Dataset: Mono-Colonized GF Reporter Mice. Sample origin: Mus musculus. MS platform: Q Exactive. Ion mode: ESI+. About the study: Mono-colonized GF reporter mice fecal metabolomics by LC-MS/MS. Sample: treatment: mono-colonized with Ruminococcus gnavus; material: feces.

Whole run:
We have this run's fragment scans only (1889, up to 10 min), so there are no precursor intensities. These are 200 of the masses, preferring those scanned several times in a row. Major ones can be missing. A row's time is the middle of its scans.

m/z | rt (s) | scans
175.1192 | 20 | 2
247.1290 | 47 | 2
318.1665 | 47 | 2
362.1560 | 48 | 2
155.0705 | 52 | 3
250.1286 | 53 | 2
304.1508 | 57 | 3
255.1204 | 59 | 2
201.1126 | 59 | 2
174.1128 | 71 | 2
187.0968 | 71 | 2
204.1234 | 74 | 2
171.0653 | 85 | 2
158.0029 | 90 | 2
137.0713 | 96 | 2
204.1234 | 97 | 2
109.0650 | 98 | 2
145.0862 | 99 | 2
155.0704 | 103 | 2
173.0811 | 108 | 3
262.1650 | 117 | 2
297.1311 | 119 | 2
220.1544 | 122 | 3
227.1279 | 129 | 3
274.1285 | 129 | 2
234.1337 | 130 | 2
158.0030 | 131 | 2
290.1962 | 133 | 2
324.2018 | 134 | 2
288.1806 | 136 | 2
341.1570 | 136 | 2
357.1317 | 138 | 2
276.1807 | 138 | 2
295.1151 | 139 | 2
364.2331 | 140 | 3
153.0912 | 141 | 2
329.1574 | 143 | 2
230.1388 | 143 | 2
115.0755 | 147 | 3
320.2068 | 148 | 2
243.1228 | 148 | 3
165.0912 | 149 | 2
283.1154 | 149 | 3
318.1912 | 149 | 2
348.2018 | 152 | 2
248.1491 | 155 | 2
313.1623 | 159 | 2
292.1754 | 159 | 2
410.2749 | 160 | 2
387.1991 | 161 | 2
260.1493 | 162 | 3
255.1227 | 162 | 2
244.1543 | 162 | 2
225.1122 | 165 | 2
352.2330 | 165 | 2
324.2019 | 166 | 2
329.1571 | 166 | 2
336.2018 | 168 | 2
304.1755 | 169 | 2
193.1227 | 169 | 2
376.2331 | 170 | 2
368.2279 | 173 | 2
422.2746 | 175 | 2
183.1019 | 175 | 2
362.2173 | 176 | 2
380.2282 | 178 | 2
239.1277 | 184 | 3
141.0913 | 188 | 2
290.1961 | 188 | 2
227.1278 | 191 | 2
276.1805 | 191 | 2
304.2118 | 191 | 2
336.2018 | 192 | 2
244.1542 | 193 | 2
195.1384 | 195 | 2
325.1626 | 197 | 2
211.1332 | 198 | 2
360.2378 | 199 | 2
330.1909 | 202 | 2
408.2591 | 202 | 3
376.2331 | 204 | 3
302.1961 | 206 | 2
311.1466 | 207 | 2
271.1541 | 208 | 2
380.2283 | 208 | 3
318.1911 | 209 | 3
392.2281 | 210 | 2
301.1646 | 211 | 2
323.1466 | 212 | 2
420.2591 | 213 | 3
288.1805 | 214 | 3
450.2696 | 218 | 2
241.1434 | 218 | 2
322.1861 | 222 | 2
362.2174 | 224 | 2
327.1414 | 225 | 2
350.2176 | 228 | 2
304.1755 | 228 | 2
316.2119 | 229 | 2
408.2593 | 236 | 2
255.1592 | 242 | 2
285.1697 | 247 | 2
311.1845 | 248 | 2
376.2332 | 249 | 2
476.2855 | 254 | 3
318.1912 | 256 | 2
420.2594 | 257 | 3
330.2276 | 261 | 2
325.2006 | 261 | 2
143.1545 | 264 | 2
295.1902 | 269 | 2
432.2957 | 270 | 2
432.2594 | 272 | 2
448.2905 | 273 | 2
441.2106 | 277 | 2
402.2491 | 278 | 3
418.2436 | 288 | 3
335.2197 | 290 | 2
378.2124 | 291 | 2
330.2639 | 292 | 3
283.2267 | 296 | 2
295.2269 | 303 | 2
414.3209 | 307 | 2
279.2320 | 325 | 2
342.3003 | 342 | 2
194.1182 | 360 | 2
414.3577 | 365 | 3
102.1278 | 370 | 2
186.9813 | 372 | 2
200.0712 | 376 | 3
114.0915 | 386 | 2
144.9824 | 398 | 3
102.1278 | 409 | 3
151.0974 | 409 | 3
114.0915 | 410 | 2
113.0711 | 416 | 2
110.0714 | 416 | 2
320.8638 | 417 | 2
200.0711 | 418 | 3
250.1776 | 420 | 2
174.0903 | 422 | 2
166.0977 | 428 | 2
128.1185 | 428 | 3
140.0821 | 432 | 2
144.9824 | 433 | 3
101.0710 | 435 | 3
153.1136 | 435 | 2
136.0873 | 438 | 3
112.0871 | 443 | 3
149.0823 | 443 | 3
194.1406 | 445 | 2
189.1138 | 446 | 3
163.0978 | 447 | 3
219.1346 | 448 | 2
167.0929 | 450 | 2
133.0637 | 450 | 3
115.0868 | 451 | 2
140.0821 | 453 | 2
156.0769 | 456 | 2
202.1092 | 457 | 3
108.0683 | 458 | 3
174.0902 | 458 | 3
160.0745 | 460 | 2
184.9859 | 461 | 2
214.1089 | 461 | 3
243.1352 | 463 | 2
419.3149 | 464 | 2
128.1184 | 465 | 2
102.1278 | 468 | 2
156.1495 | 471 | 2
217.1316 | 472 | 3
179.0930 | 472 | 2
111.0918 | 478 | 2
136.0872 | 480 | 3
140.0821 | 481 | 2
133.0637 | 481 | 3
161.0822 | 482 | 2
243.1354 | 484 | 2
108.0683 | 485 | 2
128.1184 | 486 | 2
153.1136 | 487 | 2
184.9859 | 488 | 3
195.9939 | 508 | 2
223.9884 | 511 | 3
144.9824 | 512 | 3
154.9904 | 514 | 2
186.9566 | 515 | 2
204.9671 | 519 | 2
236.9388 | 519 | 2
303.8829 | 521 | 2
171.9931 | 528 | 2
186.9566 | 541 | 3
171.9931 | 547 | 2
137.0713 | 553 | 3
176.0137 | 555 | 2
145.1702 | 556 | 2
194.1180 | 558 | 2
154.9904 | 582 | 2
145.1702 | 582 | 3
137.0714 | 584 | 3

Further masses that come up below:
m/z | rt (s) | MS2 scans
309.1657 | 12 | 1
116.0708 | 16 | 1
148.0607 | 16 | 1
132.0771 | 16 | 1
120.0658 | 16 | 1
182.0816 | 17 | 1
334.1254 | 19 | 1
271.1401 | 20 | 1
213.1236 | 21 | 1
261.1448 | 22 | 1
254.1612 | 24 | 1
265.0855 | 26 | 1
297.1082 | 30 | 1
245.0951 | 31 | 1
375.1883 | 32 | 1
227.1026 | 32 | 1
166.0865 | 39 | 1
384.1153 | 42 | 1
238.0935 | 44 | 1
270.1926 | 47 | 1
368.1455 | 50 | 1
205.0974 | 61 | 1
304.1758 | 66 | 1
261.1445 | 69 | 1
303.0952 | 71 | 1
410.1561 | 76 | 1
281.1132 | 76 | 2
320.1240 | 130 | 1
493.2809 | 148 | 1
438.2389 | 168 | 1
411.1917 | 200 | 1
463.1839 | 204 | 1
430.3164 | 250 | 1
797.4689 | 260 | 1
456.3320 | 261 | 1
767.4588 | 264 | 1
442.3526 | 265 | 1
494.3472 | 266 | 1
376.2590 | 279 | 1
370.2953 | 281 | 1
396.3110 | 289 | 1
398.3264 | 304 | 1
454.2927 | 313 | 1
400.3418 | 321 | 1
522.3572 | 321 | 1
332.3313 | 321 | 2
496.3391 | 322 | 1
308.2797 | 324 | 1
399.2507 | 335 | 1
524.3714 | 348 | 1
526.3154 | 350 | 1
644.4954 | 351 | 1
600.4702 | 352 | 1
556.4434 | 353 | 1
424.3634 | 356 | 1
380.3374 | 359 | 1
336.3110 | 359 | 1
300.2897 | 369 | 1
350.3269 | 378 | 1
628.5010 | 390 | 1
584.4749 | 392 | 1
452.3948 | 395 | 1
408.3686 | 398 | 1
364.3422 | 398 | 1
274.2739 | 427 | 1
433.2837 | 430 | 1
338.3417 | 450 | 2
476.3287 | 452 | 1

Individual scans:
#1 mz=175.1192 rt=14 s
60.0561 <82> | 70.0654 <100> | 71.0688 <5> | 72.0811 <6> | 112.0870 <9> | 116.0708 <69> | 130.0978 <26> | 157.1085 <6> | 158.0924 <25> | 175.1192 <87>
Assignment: Neutral formula C6H14N4O2 ([M+H]+); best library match Arginine, SMILES OC(=O)C(N)CCCNC(=N)N.
Peak formulas, by exact mass: 70.0654: C4H8N+ | 72.0811: C4H10N+ | 112.0870: C5H10N3+ (CH5NO2 lost) | 116.0708: C5H10NO2+ from *CCCC(N)C(=O)O | 130.0978: C5H12N3O+ (CH3NO lost) | 157.1085: C6H13N4O+ (H2O lost) | 158.0924: C6H12N3O2+ (NH3 lost) | 175.1192: C6H15N4O2+ (precursor)

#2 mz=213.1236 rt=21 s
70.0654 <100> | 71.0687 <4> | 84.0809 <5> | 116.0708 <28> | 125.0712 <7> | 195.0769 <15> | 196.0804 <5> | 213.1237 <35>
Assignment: [M+H]+ of C10H16N2O3; probably Pro-Pro, O=C(O)C1CCCN1C(=O)C1CCCN1 or a near isomer.
Peak formulas, by exact mass: 70.0654: C4H8N+ | 84.0809: C5H10N+ | 116.0708: C5H10NO2+ (C5H7NO lost) | 125.0712: C6H9N2O+ (C4H8O2 lost) | 213.1237: C10H17N2O3+ (precursor)

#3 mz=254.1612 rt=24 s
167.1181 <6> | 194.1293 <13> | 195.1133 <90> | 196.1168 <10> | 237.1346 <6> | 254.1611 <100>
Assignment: Tentatively Verpacamide A, NC(N)=NCCCC1NC(=O)C2CCCN2C1=O or a related isomer (C11H19N5O2, [M+H]+). Likely class: Carboxylic acids and derivatives.
Peak formulas, by exact mass: 167.1181: C9H15N2O+ (C2H5N3O lost) | 194.1293: C10H16N3O+ (CH4N2O lost) | 195.1133: C10H15N2O2+ (CH5N3 lost) | 237.1346: C11H17N4O2+ (NH3 lost) | 254.1611: C11H20N5O2+ (precursor)

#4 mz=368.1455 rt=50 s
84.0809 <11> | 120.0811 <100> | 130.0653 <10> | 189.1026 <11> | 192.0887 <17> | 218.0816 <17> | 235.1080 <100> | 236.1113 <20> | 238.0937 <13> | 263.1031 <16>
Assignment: Tentatively Asp-Phe-Ser, NC(CC(=O)O)C(=O)NC(Cc1ccccc1)C(=O)NC(CO)C(=O)O or a related isomer (C16H21N3O7, [M+H]+).
Peak formulas, by exact mass: 84.0809: C5H10N+ | 120.0811: C8H10N+ | 130.0653: C9H8N+ | 189.1026: C11H13N2O+ | 192.0887: C10H12N2O2+• | 218.0816: C12H12NO3+ | 235.1080: C12H15N2O3+ | 263.1031: C13H15N2O4+
Chance of each structure for C16H21N3O7 [M+H]+: 0.43 Asp-Phe-Ser, NC(CC(=O)O)C(=O)NC(Cc1ccccc1)C(=O)NC(CO)C(=O)O | 0.05 Phe-Asp-Ser, NC(Cc1ccccc1)C(=O)NC(CC(=O)O)C(=O)NC(CO)C(=O)O | 0.52 something else

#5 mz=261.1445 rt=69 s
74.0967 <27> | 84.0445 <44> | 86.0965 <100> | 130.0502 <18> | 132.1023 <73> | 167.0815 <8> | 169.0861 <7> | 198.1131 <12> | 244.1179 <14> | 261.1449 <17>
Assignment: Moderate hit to gamma-Glutamylleucine, O=C(O)C(CC(C)C)N=C(O)CCC(N)C(=O)O; C11H20N2O5 as [M+H]+. The formula is firmer than the structure.
Peak formulas, by exact mass: 84.0445: C4H6NO+ | 86.0965: C5H12N+ | 130.0502: C5H8NO3+ | 132.1023: C6H14NO2+ | 169.0861: C9H13O3+ (C2H8N2O2 lost) | 198.1131: C10H16NO3+ (CH5NO2 lost) | 244.1179: C11H18NO5+ (NH3 lost) | 261.1449: C11H21N2O5+ (precursor)

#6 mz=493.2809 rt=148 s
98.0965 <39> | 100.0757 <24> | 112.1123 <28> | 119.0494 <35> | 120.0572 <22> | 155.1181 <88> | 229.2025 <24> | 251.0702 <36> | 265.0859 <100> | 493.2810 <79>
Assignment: Tentatively O=C1C2c3cc(ccc3OC2c2ccc(O)cc2)C2CC(O)=NCCCN1CCCCNCCCN2 or a related isomer (C28H36N4O4, [M+H]+).
Peak formulas, by exact mass: 98.0965: C6H12N+ | 100.0757: C5H10NO+ | 112.1123: C7H14N+ | 119.0494: C8H7O+ | 120.0572: C8H8O+• | 155.1181: C8H15N2O+ | 229.2025: C11H25N4O+ | 251.0702: C16H11O3+ | 265.0859: C17H13O3+ | 493.2810: C28H37N4O4+ (precursor)
Chance of each structure for C28H36N4O4 [M+H]+: 0.35 O=C1C2c3cc(ccc3OC2c2ccc(O)cc2)C2CC(O)=NCCCN1CCCCNCCCN2 | 0.12 O=C1CC2NCCCNCCCCN(CCCN1)C(=O)C=Cc1ccc(O)c(c1)Oc1ccc2cc1 | 0.11 O=C1CC2NCCCNCCCCN(CCCN1)C(=O)C1c3c(cccc32)OC1c1ccc(O)cc1 | 0.06 O=C1CC2NCCCCNCCCN(CCCN1)C(=O)C1c3cc2ccc3OC1c1ccc(O)cc1 | 0.36 something else

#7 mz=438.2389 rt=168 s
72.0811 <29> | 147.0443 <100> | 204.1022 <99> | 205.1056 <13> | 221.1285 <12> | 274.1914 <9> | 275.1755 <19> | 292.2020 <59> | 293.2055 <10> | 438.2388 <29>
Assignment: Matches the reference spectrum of Dicoumaroyl Spermidine. Formula C25H31N3O4, ion [M+H]+, structure O=C(C=Cc1ccc(O)cc1)NCCCCNCCCNC(=O)C=Cc1ccc(O)cc1.
Peak formulas, by exact mass: 72.0811: C4H10N+ | 147.0443: C9H7O2+ coumaroyl acylium | 204.1022: C12H14NO2+ from *CCCNC(=O)C=Cc1ccc(O)cc1 | 221.1285: C12H17N2O2+ from *NCCCNC(=O)C=Cc1ccc(O)cc1 | 274.1914: C16H24N3O+ | 275.1755: C16H23N2O2+ | 292.2020: C16H26N3O2+ | 438.2388: C25H32N3O4+ (precursor)

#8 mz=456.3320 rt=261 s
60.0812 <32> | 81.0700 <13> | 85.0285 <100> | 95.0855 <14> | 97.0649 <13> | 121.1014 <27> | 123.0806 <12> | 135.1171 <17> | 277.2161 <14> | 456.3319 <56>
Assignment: acylcarnitine; CAR 18:2;O2; C25H45NO6; [M+H]+.
Peak formulas, by exact mass: 60.0812: C3H10N+ | 81.0700: C6H9+ | 85.0285: C4H5O2+ | 95.0855: C7H11+ | 97.0649: C6H9O+ | 135.1171: C10H15+ | 277.2161: C18H29O2+ | 456.3319: C25H46NO6+ (precursor)

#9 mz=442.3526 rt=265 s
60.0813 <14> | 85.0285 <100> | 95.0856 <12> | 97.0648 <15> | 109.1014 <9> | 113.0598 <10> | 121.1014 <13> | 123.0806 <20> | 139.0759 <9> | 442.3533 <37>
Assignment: Fragments are those of a acylcarnitine. Mass fits CAR 18:1;O, C25H47NO5, as [M+H]+.
Peak formulas, by exact mass: 60.0813: C3H10N+ | 85.0285: C4H5O2+ | 95.0856: C7H11+ | 97.0648: C6H9O+ | 109.1014: C8H13+ | 113.0598: C6H9O2+ | 139.0759: C8H11O2+ | 442.3533: C25H48NO5+ (precursor)

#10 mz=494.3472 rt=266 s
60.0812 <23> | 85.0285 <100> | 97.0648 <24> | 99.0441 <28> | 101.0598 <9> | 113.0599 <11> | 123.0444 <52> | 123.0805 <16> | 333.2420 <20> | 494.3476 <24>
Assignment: Lipid: CAR 21:4;O2 (C28H47NO6, [M+H]+).
Peak formulas, by exact mass: 60.0812: C3H10N+ | 85.0285: C4H5O2+ | 97.0648: C6H9O+ | 99.0441: C5H7O2+ | 101.0598: C5H9O2+ | 113.0599: C6H9O2+ | 123.0444: C7H7O2+ | 333.2420: C21H33O3+ | 494.3476: C28H48NO6+ (precursor)

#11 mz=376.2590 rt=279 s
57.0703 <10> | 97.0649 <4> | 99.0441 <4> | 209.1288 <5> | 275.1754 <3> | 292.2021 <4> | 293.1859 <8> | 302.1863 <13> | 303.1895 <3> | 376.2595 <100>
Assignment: Likely CC(C)(C)C(=O)Nc1cc(NC(=O)C(C)(C)C)cc(NC(=O)C(C)(C)C)c1 (C21H33N3O3, [M+H]+).
Peak formulas, by exact mass: 57.0703: C4H9+ from *C(C)(C)C | 97.0649: C6H9O+ | 99.0441: C5H7O2+ | 209.1288: C11H17N2O2+ | 275.1754: C16H23N2O2+ from *c1cc(NC(=O)C(C)(C)C)cc(NC(=O)C(C)(C)C)c1 | 292.2021: C16H26N3O2+ from *Nc1cc(NC(=O)C(C)(C)C)cc(NC(=O)C(C)(C)C)c1 | 293.1859: C16H25N2O3+ (C5H9N lost) | 302.1863: C17H24N3O2+ (C4H10O lost) | 376.2595: C21H34N3O3+ (precursor)
Chance of each structure for C21H33N3O3 [M+H]+: 0.72 CC(C)(C)C(=O)Nc1cc(NC(=O)C(C)(C)C)cc(NC(=O)C(C)(C)C)c1 | 0.28 something else

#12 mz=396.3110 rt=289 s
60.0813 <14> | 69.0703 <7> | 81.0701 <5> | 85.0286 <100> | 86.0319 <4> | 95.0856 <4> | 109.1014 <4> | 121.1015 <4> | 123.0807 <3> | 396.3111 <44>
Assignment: Level 3: CAR 16:2 | C23H41NO4 | [M+H]+.
Peak formulas, by exact mass: 60.0813: C3H10N+ | 69.0703: C5H9+ | 81.0701: C6H9+ | 85.0286: C4H5O2+ | 95.0856: C7H11+ | 396.3111: C23H42NO4+ (precursor)

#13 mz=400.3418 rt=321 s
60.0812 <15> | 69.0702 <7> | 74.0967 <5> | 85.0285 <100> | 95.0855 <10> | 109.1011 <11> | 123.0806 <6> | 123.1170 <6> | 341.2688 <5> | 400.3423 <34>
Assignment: [M+H]+ of CAR 16:0, C23H45NO4 (rule-based lipid annotation).
Peak formulas, by exact mass: 60.0812: C3H10N+ | 69.0702: C5H9+ | 74.0967: C4H12N+ | 85.0285: C4H5O2+ | 95.0855: C7H11+ | 109.1011: C8H13+ | 123.1170: C9H15+ | 341.2688: C20H37O4+ (C3H9N lost) | 400.3423: C23H46NO4+ (precursor)

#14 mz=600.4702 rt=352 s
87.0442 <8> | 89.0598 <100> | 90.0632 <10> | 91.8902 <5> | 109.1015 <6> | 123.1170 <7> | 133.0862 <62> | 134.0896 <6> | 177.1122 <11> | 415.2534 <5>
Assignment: [M+NH4]+ of C30H62O10; probably Polidocanol, CCCCCCCCCCCCOCCOCCOCCOCCOCCOCCOCCOCCOCCO or a near isomer. Likely class: Organooxygen compounds.
Peak formulas, by exact mass: 87.0442: C4H7O2+ | 89.0598: C4H9O2+ | 109.1015: C8H13+ | 123.1170: C9H15+ | 133.0862: C6H13O3+ | 177.1122: C8H17O4+ | 415.2534: C18H39O10+

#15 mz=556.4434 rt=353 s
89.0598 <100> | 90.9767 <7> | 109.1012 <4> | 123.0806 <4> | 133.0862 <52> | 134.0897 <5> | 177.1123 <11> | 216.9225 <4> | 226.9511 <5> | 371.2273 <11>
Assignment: [M+NH4]+ of C28H58O9; probably Octaethylene glycol monododecyl ether, CCCCCCCCCCCCOCCOCCOCCOCCOCCOCCOCCOCCO or a near isomer. Likely class: Organooxygen compounds.
Peak formulas, by exact mass: 89.0598: C4H9O2+ | 109.1012: C8H13+ | 133.0862: C6H13O3+ | 177.1123: C8H17O4+ | 371.2273: C16H35O9+

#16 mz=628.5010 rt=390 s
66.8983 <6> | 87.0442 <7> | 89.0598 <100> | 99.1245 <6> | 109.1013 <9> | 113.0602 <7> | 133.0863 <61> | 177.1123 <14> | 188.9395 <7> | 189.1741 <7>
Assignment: Tentatively CCCCCCCCCCCCCCOCCOCCOCCOCCOCCOCCOCCOCCOCCO or a related isomer (C32H66O10, [M+NH4]+).
Peak formulas, by exact mass: 87.0442: C4H7O2+ | 89.0598: C4H9O2+ | 109.1013: C8H13+ | 113.0602: C6H9O2+ | 133.0863: C6H13O3+ | 177.1123: C8H17O4+

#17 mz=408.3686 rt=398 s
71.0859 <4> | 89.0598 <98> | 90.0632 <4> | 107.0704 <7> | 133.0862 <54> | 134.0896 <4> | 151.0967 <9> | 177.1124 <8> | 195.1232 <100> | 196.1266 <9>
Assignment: Tentatively 2-[2-[2-(2-tetradecoxyethoxy)ethoxy]ethoxy]ethanol, CCCCCCCCCCCCCCOCCOCCOCCOCCO or a related isomer (C22H46O5, [M+NH4]+).
Peak formulas, by exact mass: 71.0859: C5H11+ | 107.0704: C4H11O3+ | 151.0967: C6H15O4+ | 195.1232: C8H19O5+

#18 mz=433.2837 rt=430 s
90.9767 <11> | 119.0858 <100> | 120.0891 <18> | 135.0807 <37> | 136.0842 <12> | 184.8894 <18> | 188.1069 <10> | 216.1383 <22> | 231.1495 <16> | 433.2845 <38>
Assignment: Tentatively CCOc1ccc2c(c1)C(C)=CC(C)(C)N2c1cc(OCC)cc2c1NC(C)(C)C=C2C (C28H36N2O2, [M+H]+). This scan alone may not settle the call.
Peak formulas, by exact mass: 119.0858: C9H11+ | 135.0807: C9H11O+ | 188.1069: C12H14NO+ | 216.1383: C14H18NO+ | 231.1495: C14H19N2O+ | 433.2845: C28H37N2O2+ (precursor)
Chance of each structure for C28H36N2O2 [M+H]+: 0.58 CCOc1ccc2c(c1)C(C)=CC(C)(C)N2c1cc(OCC)cc2c1NC(C)(C)C=C2C | 0.42 something else

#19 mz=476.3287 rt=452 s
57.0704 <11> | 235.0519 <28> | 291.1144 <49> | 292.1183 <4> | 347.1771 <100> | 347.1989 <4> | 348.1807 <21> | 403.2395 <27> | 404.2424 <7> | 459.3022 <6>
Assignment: Tentatively bis(2,4-ditert-butylphenyl) hydrogen phosphite, CC(C)(C)c1ccc(OP(O)Oc2ccc(C(C)(C)C)cc2C(C)(C)C)c(C(C)(C)C)c1 (C28H43O3P, [M+NH4]+).
Peak formulas, by exact mass: 57.0704: C4H9+ | 235.0519: C12H12O3P+ | 291.1144: C16H20O3P+ | 347.1771: C20H28O3P+ | 403.2395: C24H36O3P+ (C4H11N lost) | 459.3022: C28H44O3P+ (NH3 lost)
Chance of each structure for C28H43O3P [M+NH4]+: 0.59 bis(2,4-ditert-butylphenyl) hydrogen phosphite, CC(C)(C)c1ccc(OP(O)Oc2ccc(C(C)(C)C)cc2C(C)(C)C)c(C(C)(C)C)c1 | 0.41 something else

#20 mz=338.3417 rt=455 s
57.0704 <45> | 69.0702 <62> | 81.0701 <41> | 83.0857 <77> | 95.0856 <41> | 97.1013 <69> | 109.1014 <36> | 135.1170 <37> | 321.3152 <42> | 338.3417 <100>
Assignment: FA 22:1 amide, C22H43NO, [M+H]+ (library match).
Peak formulas, by exact mass: 57.0704: C4H9+ | 69.0702: C5H9+ | 81.0701: C6H9+ | 83.0857: C6H11+ | 95.0856: C7H11+ | 97.1013: C7H13+ | 109.1014: C8H13+ | 135.1170: C10H15+ | 321.3152: C22H41O+ (NH3 lost) | 338.3417: C22H44NO+ (precursor)

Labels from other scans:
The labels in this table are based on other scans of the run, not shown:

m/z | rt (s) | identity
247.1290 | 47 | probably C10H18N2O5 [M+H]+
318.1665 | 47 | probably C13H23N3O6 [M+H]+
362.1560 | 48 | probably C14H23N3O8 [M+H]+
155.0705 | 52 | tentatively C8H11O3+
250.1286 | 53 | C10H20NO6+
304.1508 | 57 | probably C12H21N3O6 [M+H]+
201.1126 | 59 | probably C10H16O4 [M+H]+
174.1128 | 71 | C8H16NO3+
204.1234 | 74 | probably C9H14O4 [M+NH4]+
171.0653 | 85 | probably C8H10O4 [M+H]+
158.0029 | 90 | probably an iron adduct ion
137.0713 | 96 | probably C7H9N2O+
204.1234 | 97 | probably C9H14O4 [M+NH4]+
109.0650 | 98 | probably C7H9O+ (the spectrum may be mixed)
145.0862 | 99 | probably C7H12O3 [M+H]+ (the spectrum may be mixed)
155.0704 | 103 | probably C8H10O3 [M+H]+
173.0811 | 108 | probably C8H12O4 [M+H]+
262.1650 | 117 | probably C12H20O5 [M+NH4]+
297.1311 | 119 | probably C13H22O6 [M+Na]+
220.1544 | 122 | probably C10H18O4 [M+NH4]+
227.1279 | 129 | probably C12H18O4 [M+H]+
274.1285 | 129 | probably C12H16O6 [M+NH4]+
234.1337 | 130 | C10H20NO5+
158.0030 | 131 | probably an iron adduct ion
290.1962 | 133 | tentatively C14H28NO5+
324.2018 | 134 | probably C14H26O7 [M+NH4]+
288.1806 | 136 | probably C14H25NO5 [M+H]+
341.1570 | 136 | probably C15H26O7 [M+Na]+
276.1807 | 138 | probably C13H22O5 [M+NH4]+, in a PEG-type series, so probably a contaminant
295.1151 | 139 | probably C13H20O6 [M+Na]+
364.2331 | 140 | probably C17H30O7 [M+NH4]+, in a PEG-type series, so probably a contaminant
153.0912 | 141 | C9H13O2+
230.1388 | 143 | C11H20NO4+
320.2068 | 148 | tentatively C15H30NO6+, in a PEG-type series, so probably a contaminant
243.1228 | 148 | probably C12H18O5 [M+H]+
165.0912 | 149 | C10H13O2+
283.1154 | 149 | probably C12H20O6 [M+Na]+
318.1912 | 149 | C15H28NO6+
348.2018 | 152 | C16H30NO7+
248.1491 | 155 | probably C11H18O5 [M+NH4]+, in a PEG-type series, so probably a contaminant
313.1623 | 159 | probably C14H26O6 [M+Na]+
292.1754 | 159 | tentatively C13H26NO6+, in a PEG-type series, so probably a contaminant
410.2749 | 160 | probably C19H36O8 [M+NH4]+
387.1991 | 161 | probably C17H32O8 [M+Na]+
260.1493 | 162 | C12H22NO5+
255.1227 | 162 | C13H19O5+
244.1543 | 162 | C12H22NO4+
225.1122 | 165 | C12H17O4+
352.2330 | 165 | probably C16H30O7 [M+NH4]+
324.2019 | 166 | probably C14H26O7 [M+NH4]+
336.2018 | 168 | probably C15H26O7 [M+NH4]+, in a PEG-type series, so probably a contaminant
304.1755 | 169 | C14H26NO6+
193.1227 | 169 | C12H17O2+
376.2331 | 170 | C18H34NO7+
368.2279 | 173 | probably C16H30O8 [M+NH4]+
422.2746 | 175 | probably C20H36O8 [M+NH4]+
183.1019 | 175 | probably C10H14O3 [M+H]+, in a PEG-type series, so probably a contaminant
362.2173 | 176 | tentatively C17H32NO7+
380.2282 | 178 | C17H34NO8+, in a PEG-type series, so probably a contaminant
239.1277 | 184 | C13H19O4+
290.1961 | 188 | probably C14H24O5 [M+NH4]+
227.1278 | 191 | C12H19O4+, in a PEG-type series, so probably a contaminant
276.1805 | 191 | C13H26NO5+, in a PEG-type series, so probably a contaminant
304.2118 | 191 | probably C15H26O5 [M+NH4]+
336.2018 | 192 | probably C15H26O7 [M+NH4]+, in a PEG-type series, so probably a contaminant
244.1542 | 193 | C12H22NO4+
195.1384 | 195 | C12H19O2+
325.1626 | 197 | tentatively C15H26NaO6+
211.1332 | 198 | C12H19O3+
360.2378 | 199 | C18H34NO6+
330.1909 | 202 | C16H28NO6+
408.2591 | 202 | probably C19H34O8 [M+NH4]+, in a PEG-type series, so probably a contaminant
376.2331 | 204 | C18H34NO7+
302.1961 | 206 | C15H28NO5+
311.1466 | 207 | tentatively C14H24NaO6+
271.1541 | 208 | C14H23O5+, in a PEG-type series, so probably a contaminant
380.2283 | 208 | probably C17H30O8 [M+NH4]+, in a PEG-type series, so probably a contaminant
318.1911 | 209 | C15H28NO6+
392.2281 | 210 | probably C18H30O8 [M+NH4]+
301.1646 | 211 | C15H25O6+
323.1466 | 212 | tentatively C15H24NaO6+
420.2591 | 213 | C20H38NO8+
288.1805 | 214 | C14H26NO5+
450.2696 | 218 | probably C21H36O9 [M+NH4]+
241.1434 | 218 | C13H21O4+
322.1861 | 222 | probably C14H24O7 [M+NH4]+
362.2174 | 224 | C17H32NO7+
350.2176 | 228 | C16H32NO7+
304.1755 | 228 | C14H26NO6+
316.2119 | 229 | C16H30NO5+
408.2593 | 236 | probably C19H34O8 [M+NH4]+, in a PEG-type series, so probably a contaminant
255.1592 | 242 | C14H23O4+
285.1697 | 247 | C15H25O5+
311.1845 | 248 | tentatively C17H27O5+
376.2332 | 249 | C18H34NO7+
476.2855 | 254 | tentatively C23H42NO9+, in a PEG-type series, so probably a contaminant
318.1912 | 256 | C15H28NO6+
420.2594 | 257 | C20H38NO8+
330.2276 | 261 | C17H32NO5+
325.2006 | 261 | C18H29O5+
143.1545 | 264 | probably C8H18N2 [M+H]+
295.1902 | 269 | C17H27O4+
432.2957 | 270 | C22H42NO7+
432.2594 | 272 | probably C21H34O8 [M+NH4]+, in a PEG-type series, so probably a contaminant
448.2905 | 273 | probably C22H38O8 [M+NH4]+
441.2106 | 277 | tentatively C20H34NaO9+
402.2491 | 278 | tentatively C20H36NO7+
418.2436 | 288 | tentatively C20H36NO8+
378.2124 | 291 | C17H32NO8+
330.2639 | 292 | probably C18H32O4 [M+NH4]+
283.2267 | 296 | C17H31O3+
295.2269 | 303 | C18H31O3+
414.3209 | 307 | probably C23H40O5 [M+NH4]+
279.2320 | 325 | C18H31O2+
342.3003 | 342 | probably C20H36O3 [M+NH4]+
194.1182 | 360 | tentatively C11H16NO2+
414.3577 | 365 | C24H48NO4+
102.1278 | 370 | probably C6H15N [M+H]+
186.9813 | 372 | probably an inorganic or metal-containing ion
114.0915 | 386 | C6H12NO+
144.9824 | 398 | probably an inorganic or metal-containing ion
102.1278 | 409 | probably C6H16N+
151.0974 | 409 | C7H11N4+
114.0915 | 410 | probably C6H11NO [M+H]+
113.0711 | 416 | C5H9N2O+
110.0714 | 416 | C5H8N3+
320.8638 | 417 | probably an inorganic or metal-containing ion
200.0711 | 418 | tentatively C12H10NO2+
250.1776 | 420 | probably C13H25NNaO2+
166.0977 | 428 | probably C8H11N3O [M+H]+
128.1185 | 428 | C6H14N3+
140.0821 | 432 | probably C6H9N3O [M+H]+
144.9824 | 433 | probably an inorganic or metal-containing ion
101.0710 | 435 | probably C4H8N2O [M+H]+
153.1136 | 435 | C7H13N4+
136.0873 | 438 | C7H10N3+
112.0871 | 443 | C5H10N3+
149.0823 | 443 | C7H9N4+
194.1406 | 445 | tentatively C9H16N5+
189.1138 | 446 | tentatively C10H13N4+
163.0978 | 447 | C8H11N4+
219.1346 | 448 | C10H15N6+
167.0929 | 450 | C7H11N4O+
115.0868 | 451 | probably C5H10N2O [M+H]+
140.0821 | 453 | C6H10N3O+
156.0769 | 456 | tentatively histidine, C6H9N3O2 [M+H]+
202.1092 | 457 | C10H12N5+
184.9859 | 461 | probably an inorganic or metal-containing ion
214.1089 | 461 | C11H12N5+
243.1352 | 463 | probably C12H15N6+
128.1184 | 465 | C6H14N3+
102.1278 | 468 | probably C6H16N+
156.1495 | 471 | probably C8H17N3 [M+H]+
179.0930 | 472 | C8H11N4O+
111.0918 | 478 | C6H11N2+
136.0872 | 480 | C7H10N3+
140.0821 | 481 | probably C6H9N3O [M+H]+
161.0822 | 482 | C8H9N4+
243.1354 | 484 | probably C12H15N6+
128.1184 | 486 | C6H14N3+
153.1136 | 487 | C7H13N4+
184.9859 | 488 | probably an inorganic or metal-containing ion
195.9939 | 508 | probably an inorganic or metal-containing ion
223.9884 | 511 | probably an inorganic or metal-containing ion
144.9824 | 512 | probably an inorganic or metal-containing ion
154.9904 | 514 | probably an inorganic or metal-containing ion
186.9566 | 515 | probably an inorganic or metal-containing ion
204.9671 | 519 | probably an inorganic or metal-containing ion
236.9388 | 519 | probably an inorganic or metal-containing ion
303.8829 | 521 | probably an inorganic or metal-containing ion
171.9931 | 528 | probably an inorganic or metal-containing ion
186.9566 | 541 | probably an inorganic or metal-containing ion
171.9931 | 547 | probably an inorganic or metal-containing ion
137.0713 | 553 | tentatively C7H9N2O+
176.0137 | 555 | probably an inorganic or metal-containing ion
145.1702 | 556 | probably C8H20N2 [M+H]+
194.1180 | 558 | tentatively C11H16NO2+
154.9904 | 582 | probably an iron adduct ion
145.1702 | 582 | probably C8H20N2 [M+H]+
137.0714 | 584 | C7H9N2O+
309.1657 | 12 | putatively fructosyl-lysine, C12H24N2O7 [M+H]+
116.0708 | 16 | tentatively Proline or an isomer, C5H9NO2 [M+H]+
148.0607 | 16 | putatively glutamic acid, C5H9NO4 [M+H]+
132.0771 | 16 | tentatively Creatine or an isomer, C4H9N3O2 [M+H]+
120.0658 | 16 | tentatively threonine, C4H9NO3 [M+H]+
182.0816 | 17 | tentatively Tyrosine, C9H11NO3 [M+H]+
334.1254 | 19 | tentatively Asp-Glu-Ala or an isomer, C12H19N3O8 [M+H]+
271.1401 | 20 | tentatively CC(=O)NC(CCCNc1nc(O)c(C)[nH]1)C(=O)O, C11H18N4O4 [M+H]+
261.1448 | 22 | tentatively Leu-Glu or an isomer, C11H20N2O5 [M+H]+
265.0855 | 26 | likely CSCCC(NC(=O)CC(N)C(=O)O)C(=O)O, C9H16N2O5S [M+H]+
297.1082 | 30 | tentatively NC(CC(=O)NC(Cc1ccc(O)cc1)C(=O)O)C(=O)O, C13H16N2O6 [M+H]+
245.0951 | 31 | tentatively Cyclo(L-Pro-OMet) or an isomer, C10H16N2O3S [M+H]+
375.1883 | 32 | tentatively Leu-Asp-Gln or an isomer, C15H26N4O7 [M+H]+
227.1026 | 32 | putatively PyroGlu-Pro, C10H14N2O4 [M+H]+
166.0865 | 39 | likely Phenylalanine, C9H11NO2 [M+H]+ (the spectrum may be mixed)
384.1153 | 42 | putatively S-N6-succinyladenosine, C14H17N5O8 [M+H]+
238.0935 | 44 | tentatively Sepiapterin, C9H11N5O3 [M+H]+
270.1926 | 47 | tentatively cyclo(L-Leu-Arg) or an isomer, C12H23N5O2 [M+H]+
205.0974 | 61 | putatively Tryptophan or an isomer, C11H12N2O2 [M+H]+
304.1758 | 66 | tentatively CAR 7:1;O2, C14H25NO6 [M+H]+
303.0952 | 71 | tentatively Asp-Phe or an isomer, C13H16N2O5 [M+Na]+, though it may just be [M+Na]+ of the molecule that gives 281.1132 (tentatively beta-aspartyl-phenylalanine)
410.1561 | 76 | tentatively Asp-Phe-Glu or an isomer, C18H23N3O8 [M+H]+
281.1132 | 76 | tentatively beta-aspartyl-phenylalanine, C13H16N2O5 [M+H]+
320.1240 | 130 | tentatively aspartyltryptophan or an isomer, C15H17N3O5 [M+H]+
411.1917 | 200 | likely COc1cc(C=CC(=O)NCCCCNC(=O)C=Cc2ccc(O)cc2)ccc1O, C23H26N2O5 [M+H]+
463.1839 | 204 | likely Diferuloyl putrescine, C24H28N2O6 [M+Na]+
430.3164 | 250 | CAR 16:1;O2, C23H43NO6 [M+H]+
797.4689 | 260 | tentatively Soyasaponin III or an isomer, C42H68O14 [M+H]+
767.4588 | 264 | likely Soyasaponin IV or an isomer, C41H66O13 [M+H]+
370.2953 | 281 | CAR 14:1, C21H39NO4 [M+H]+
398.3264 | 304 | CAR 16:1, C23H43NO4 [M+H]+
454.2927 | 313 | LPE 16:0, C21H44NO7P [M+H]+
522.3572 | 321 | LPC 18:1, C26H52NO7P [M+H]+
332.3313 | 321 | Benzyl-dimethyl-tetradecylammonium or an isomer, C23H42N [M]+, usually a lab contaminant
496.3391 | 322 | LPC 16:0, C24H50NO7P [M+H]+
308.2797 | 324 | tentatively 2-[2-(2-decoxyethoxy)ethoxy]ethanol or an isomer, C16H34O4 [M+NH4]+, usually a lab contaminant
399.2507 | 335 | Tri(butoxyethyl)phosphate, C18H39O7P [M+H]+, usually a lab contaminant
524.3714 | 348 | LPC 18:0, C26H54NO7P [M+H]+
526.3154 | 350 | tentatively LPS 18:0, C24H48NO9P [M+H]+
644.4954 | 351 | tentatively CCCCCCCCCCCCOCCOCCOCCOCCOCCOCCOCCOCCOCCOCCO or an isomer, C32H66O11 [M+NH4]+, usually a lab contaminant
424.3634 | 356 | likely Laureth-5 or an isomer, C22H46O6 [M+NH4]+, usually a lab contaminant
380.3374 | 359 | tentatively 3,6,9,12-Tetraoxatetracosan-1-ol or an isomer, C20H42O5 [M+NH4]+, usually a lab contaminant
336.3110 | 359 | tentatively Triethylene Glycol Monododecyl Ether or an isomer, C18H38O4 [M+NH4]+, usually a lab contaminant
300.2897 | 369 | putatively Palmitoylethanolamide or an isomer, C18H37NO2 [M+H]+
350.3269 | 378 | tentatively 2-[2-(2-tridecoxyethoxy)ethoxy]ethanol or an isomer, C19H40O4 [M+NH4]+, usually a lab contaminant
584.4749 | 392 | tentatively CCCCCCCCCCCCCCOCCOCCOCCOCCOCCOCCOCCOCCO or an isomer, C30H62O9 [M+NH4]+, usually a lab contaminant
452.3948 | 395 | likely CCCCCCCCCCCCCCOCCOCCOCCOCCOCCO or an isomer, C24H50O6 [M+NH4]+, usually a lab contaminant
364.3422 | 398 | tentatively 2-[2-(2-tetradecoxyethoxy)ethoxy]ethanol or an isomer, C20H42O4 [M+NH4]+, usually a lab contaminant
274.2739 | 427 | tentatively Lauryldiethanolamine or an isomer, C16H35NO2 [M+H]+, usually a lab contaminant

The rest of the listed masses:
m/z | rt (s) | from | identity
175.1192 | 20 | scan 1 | putatively Arginine, C6H14N4O2 [M+H]+
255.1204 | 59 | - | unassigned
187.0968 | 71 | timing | probably [M+H]+ of the molecule that gives 204.1234 (C9H14O4)
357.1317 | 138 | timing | probably [M+K]+ of the molecule that gives 341.1570 (C15H26O7)
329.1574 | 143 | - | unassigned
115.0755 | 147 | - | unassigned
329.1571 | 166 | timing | probably [M+Na]+ of the molecule that gives 324.2019 (C14H26O7)
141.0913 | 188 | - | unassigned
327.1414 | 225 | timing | probably [M+Na]+ of the molecule that gives 322.1861 (C14H24O7)
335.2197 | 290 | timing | probably [M+Na]+ of the molecule that gives 330.2639 (C18H32O4)
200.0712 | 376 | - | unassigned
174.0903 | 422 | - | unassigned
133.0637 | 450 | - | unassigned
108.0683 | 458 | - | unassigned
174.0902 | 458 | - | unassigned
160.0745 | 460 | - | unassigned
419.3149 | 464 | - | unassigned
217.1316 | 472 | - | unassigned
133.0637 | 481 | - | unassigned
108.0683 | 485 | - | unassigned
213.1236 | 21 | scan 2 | likely Pro-Pro or an isomer, C10H16N2O3 [M+H]+
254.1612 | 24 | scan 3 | tentatively Verpacamide A or an isomer, C11H19N5O2 [M+H]+
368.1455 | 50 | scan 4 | tentatively Asp-Phe-Ser or an isomer, C16H21N3O7 [M+H]+
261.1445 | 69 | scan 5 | tentatively gamma-Glutamylleucine or an isomer, C11H20N2O5 [M+H]+
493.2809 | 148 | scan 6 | tentatively O=C1C2c3cc(ccc3OC2c2ccc(O)cc2)C2CC(O)=NCCCN1CCCCNCCCN2 or an isomer, C28H36N4O4 [M+H]+
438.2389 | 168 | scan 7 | putatively Dicoumaroyl Spermidine, C25H31N3O4 [M+H]+
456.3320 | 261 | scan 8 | CAR 18:2;O2, C25H45NO6 [M+H]+
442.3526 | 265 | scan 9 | CAR 18:1;O, C25H47NO5 [M+H]+
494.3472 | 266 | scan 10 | CAR 21:4;O2, C28H47NO6 [M+H]+
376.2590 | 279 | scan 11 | likely CC(C)(C)C(=O)Nc1cc(NC(=O)C(C)(C)C)cc(NC(=O)C(C)(C)C)c1, C21H33N3O3 [M+H]+, usually a lab contaminant
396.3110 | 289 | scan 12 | CAR 16:2, C23H41NO4 [M+H]+
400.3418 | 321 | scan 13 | CAR 16:0, C23H45NO4 [M+H]+
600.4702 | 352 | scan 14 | likely Polidocanol or an isomer, C30H62O10 [M+NH4]+, usually a lab contaminant
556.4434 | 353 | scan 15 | likely Octaethylene glycol monododecyl ether or an isomer, C28H58O9 [M+NH4]+, usually a lab contaminant
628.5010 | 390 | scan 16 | tentatively CCCCCCCCCCCCCCOCCOCCOCCOCCOCCOCCOCCOCCOCCO or an isomer, C32H66O10 [M+NH4]+, usually a lab contaminant
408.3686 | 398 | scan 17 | tentatively 2-[2-[2-(2-tetradecoxyethoxy)ethoxy]ethoxy]ethanol or an isomer, C22H46O5 [M+NH4]+, usually a lab contaminant
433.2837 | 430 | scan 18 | tentatively CCOc1ccc2c(c1)C(C)=CC(C)(C)N2c1cc(OCC)cc2c1NC(C)(C)C=C2C, C28H36N2O2 [M+H]+, usually a lab contaminant
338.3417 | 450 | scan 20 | putatively FA 22:1 amide, C22H43NO [M+H]+, usually a lab contaminant
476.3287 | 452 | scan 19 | tentatively bis(2,4-ditert-butylphenyl) hydrogen phosphite, C28H43O3P [M+NH4]+, usually a lab contaminant

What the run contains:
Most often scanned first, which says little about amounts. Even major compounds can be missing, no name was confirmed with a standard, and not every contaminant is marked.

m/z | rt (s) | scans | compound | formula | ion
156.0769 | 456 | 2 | tentatively histidine | C6H9N3O2 | [M+H]+
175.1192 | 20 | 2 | putatively Arginine | C6H14N4O2 | [M+H]+
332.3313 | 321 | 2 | Benzyl-dimethyl-tetradecylammonium or an isomer, usually a lab contaminant | C23H42N | [M]+
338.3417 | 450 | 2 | putatively FA 22:1 amide, usually a lab contaminant | C22H43NO | [M+H]+
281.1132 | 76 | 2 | tentatively beta-aspartyl-phenylalanine | C13H16N2O5 | [M+H]+
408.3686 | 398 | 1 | tentatively 2-[2-[2-(2-tetradecoxyethoxy)ethoxy]ethoxy]ethanol or an isomer, usually a lab contaminant | C22H46O5 | [M+NH4]+
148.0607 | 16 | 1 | putatively glutamic acid | C5H9NO4 | [M+H]+
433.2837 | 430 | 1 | tentatively CCOc1ccc2c(c1)C(C)=CC(C)(C)N2c1cc(OCC)cc2c1NC(C)(C)C=C2C, usually a lab contaminant | C28H36N2O2 | [M+H]+
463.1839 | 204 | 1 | likely Diferuloyl putrescine | C24H28N2O6 | [M+Na]+
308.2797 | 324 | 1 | tentatively 2-[2-(2-decoxyethoxy)ethoxy]ethanol or an isomer, usually a lab contaminant | C16H34O4 | [M+NH4]+
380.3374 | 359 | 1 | tentatively 3,6,9,12-Tetraoxatetracosan-1-ol or an isomer, usually a lab contaminant | C20H42O5 | [M+NH4]+
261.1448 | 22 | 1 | tentatively Leu-Glu or an isomer | C11H20N2O5 | [M+H]+
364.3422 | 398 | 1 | tentatively 2-[2-(2-tetradecoxyethoxy)ethoxy]ethanol or an isomer, usually a lab contaminant | C20H42O4 | [M+NH4]+
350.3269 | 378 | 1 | tentatively 2-[2-(2-tridecoxyethoxy)ethoxy]ethanol or an isomer, usually a lab contaminant | C19H40O4 | [M+NH4]+
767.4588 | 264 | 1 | likely Soyasaponin IV or an isomer | C41H66O13 | [M+H]+
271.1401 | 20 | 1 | tentatively CC(=O)NC(CCCNc1nc(O)c(C)[nH]1)C(=O)O | C11H18N4O4 | [M+H]+
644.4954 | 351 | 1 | tentatively CCCCCCCCCCCCOCCOCCOCCOCCOCCOCCOCCOCCOCCOCCO or an isomer, usually a lab contaminant | C32H66O11 | [M+NH4]+
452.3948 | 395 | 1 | likely CCCCCCCCCCCCCCOCCOCCOCCOCCOCCO or an isomer, usually a lab contaminant | C24H50O6 | [M+NH4]+
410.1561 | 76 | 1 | tentatively Asp-Phe-Glu or an isomer | C18H23N3O8 | [M+H]+
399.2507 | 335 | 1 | Tri(butoxyethyl)phosphate, usually a lab contaminant | C18H39O7P | [M+H]+
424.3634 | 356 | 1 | likely Laureth-5 or an isomer, usually a lab contaminant | C22H46O6 | [M+NH4]+
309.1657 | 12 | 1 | putatively fructosyl-lysine | C12H24N2O7 | [M+H]+
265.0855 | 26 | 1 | likely CSCCC(NC(=O)CC(N)C(=O)O)C(=O)O | C9H16N2O5S | [M+H]+
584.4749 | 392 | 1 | tentatively CCCCCCCCCCCCCCOCCOCCOCCOCCOCCOCCOCCOCCO or an isomer, usually a lab contaminant | C30H62O9 | [M+NH4]+
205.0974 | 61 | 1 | putatively Tryptophan or an isomer | C11H12N2O2 | [M+H]+
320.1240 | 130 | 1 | tentatively aspartyltryptophan or an isomer | C15H17N3O5 | [M+H]+
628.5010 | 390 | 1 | tentatively CCCCCCCCCCCCCCOCCOCCOCCOCCOCCOCCOCCOCCOCCO or an isomer, usually a lab contaminant | C32H66O10 | [M+NH4]+
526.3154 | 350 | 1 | tentatively LPS 18:0 | C24H48NO9P | [M+H]+
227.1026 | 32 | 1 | putatively PyroGlu-Pro | C10H14N2O4 | [M+H]+
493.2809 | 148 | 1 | tentatively O=C1C2c3cc(ccc3OC2c2ccc(O)cc2)C2CC(O)=NCCCN1CCCCNCCCN2 or an isomer | C28H36N4O4 | [M+H]+
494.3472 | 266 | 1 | CAR 21:4;O2 | C28H47NO6 | [M+H]+
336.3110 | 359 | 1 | tentatively Triethylene Glycol Monododecyl Ether or an isomer, usually a lab contaminant | C18H38O4 | [M+NH4]+
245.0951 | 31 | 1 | tentatively Cyclo(L-Pro-OMet) or an isomer | C10H16N2O3S | [M+H]+
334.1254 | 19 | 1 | tentatively Asp-Glu-Ala or an isomer | C12H19N3O8 | [M+H]+
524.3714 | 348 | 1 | LPC 18:0 | C26H54NO7P | [M+H]+
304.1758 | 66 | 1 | tentatively CAR 7:1;O2 | C14H25NO6 | [M+H]+
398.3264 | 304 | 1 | CAR 16:1 | C23H43NO4 | [M+H]+
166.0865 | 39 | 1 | likely Phenylalanine (the spectrum may be mixed) | C9H11NO2 | [M+H]+
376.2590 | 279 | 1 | likely CC(C)(C)C(=O)Nc1cc(NC(=O)C(C)(C)C)cc(NC(=O)C(C)(C)C)c1, usually a lab contaminant | C21H33N3O3 | [M+H]+
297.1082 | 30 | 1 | tentatively NC(CC(=O)NC(Cc1ccc(O)cc1)C(=O)O)C(=O)O | C13H16N2O6 | [M+H]+
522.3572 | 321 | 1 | LPC 18:1 | C26H52NO7P | [M+H]+
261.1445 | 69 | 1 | tentatively gamma-Glutamylleucine or an isomer | C11H20N2O5 | [M+H]+
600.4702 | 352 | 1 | likely Polidocanol or an isomer, usually a lab contaminant | C30H62O10 | [M+NH4]+
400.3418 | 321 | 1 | CAR 16:0 | C23H45NO4 | [M+H]+
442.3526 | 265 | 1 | CAR 18:1;O | C25H47NO5 | [M+H]+
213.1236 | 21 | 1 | likely Pro-Pro or an isomer | C10H16N2O3 | [M+H]+
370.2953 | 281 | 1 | CAR 14:1 | C21H39NO4 | [M+H]+
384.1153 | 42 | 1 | putatively S-N6-succinyladenosine | C14H17N5O8 | [M+H]+
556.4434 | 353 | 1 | likely Octaethylene glycol monododecyl ether or an isomer, usually a lab contaminant | C28H58O9 | [M+NH4]+
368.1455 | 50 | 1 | tentatively Asp-Phe-Ser or an isomer | C16H21N3O7 | [M+H]+
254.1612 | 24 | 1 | tentatively Verpacamide A or an isomer | C11H19N5O2 | [M+H]+
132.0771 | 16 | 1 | tentatively Creatine or an isomer | C4H9N3O2 | [M+H]+
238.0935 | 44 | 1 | tentatively Sepiapterin | C9H11N5O3 | [M+H]+
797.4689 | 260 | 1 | tentatively Soyasaponin III or an isomer | C42H68O14 | [M+H]+
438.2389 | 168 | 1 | putatively Dicoumaroyl Spermidine | C25H31N3O4 | [M+H]+
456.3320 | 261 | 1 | CAR 18:2;O2 | C25H45NO6 | [M+H]+
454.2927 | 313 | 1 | LPE 16:0 | C21H44NO7P | [M+H]+
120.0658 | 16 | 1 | tentatively threonine | C4H9NO3 | [M+H]+
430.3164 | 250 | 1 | CAR 16:1;O2 | C23H43NO6 | [M+H]+
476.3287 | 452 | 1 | tentatively bis(2,4-ditert-butylphenyl) hydrogen phosphite, usually a lab contaminant | C28H43O3P | [M+NH4]+
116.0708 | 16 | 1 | tentatively Proline or an isomer | C5H9NO2 | [M+H]+
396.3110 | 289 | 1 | CAR 16:2 | C23H41NO4 | [M+H]+
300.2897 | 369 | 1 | putatively Palmitoylethanolamide or an isomer | C18H37NO2 | [M+H]+
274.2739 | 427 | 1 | tentatively Lauryldiethanolamine or an isomer, usually a lab contaminant | C16H35NO2 | [M+H]+
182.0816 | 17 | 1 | tentatively Tyrosine | C9H11NO3 | [M+H]+
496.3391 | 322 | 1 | LPC 16:0 | C24H50NO7P | [M+H]+
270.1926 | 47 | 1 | tentatively cyclo(L-Leu-Arg) or an isomer | C12H23N5O2 | [M+H]+
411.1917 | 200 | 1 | likely COc1cc(C=CC(=O)NCCCCNC(=O)C=Cc2ccc(O)cc2)ccc1O | C23H26N2O5 | [M+H]+
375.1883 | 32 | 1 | tentatively Leu-Asp-Gln or an isomer | C15H26N4O7 | [M+H]+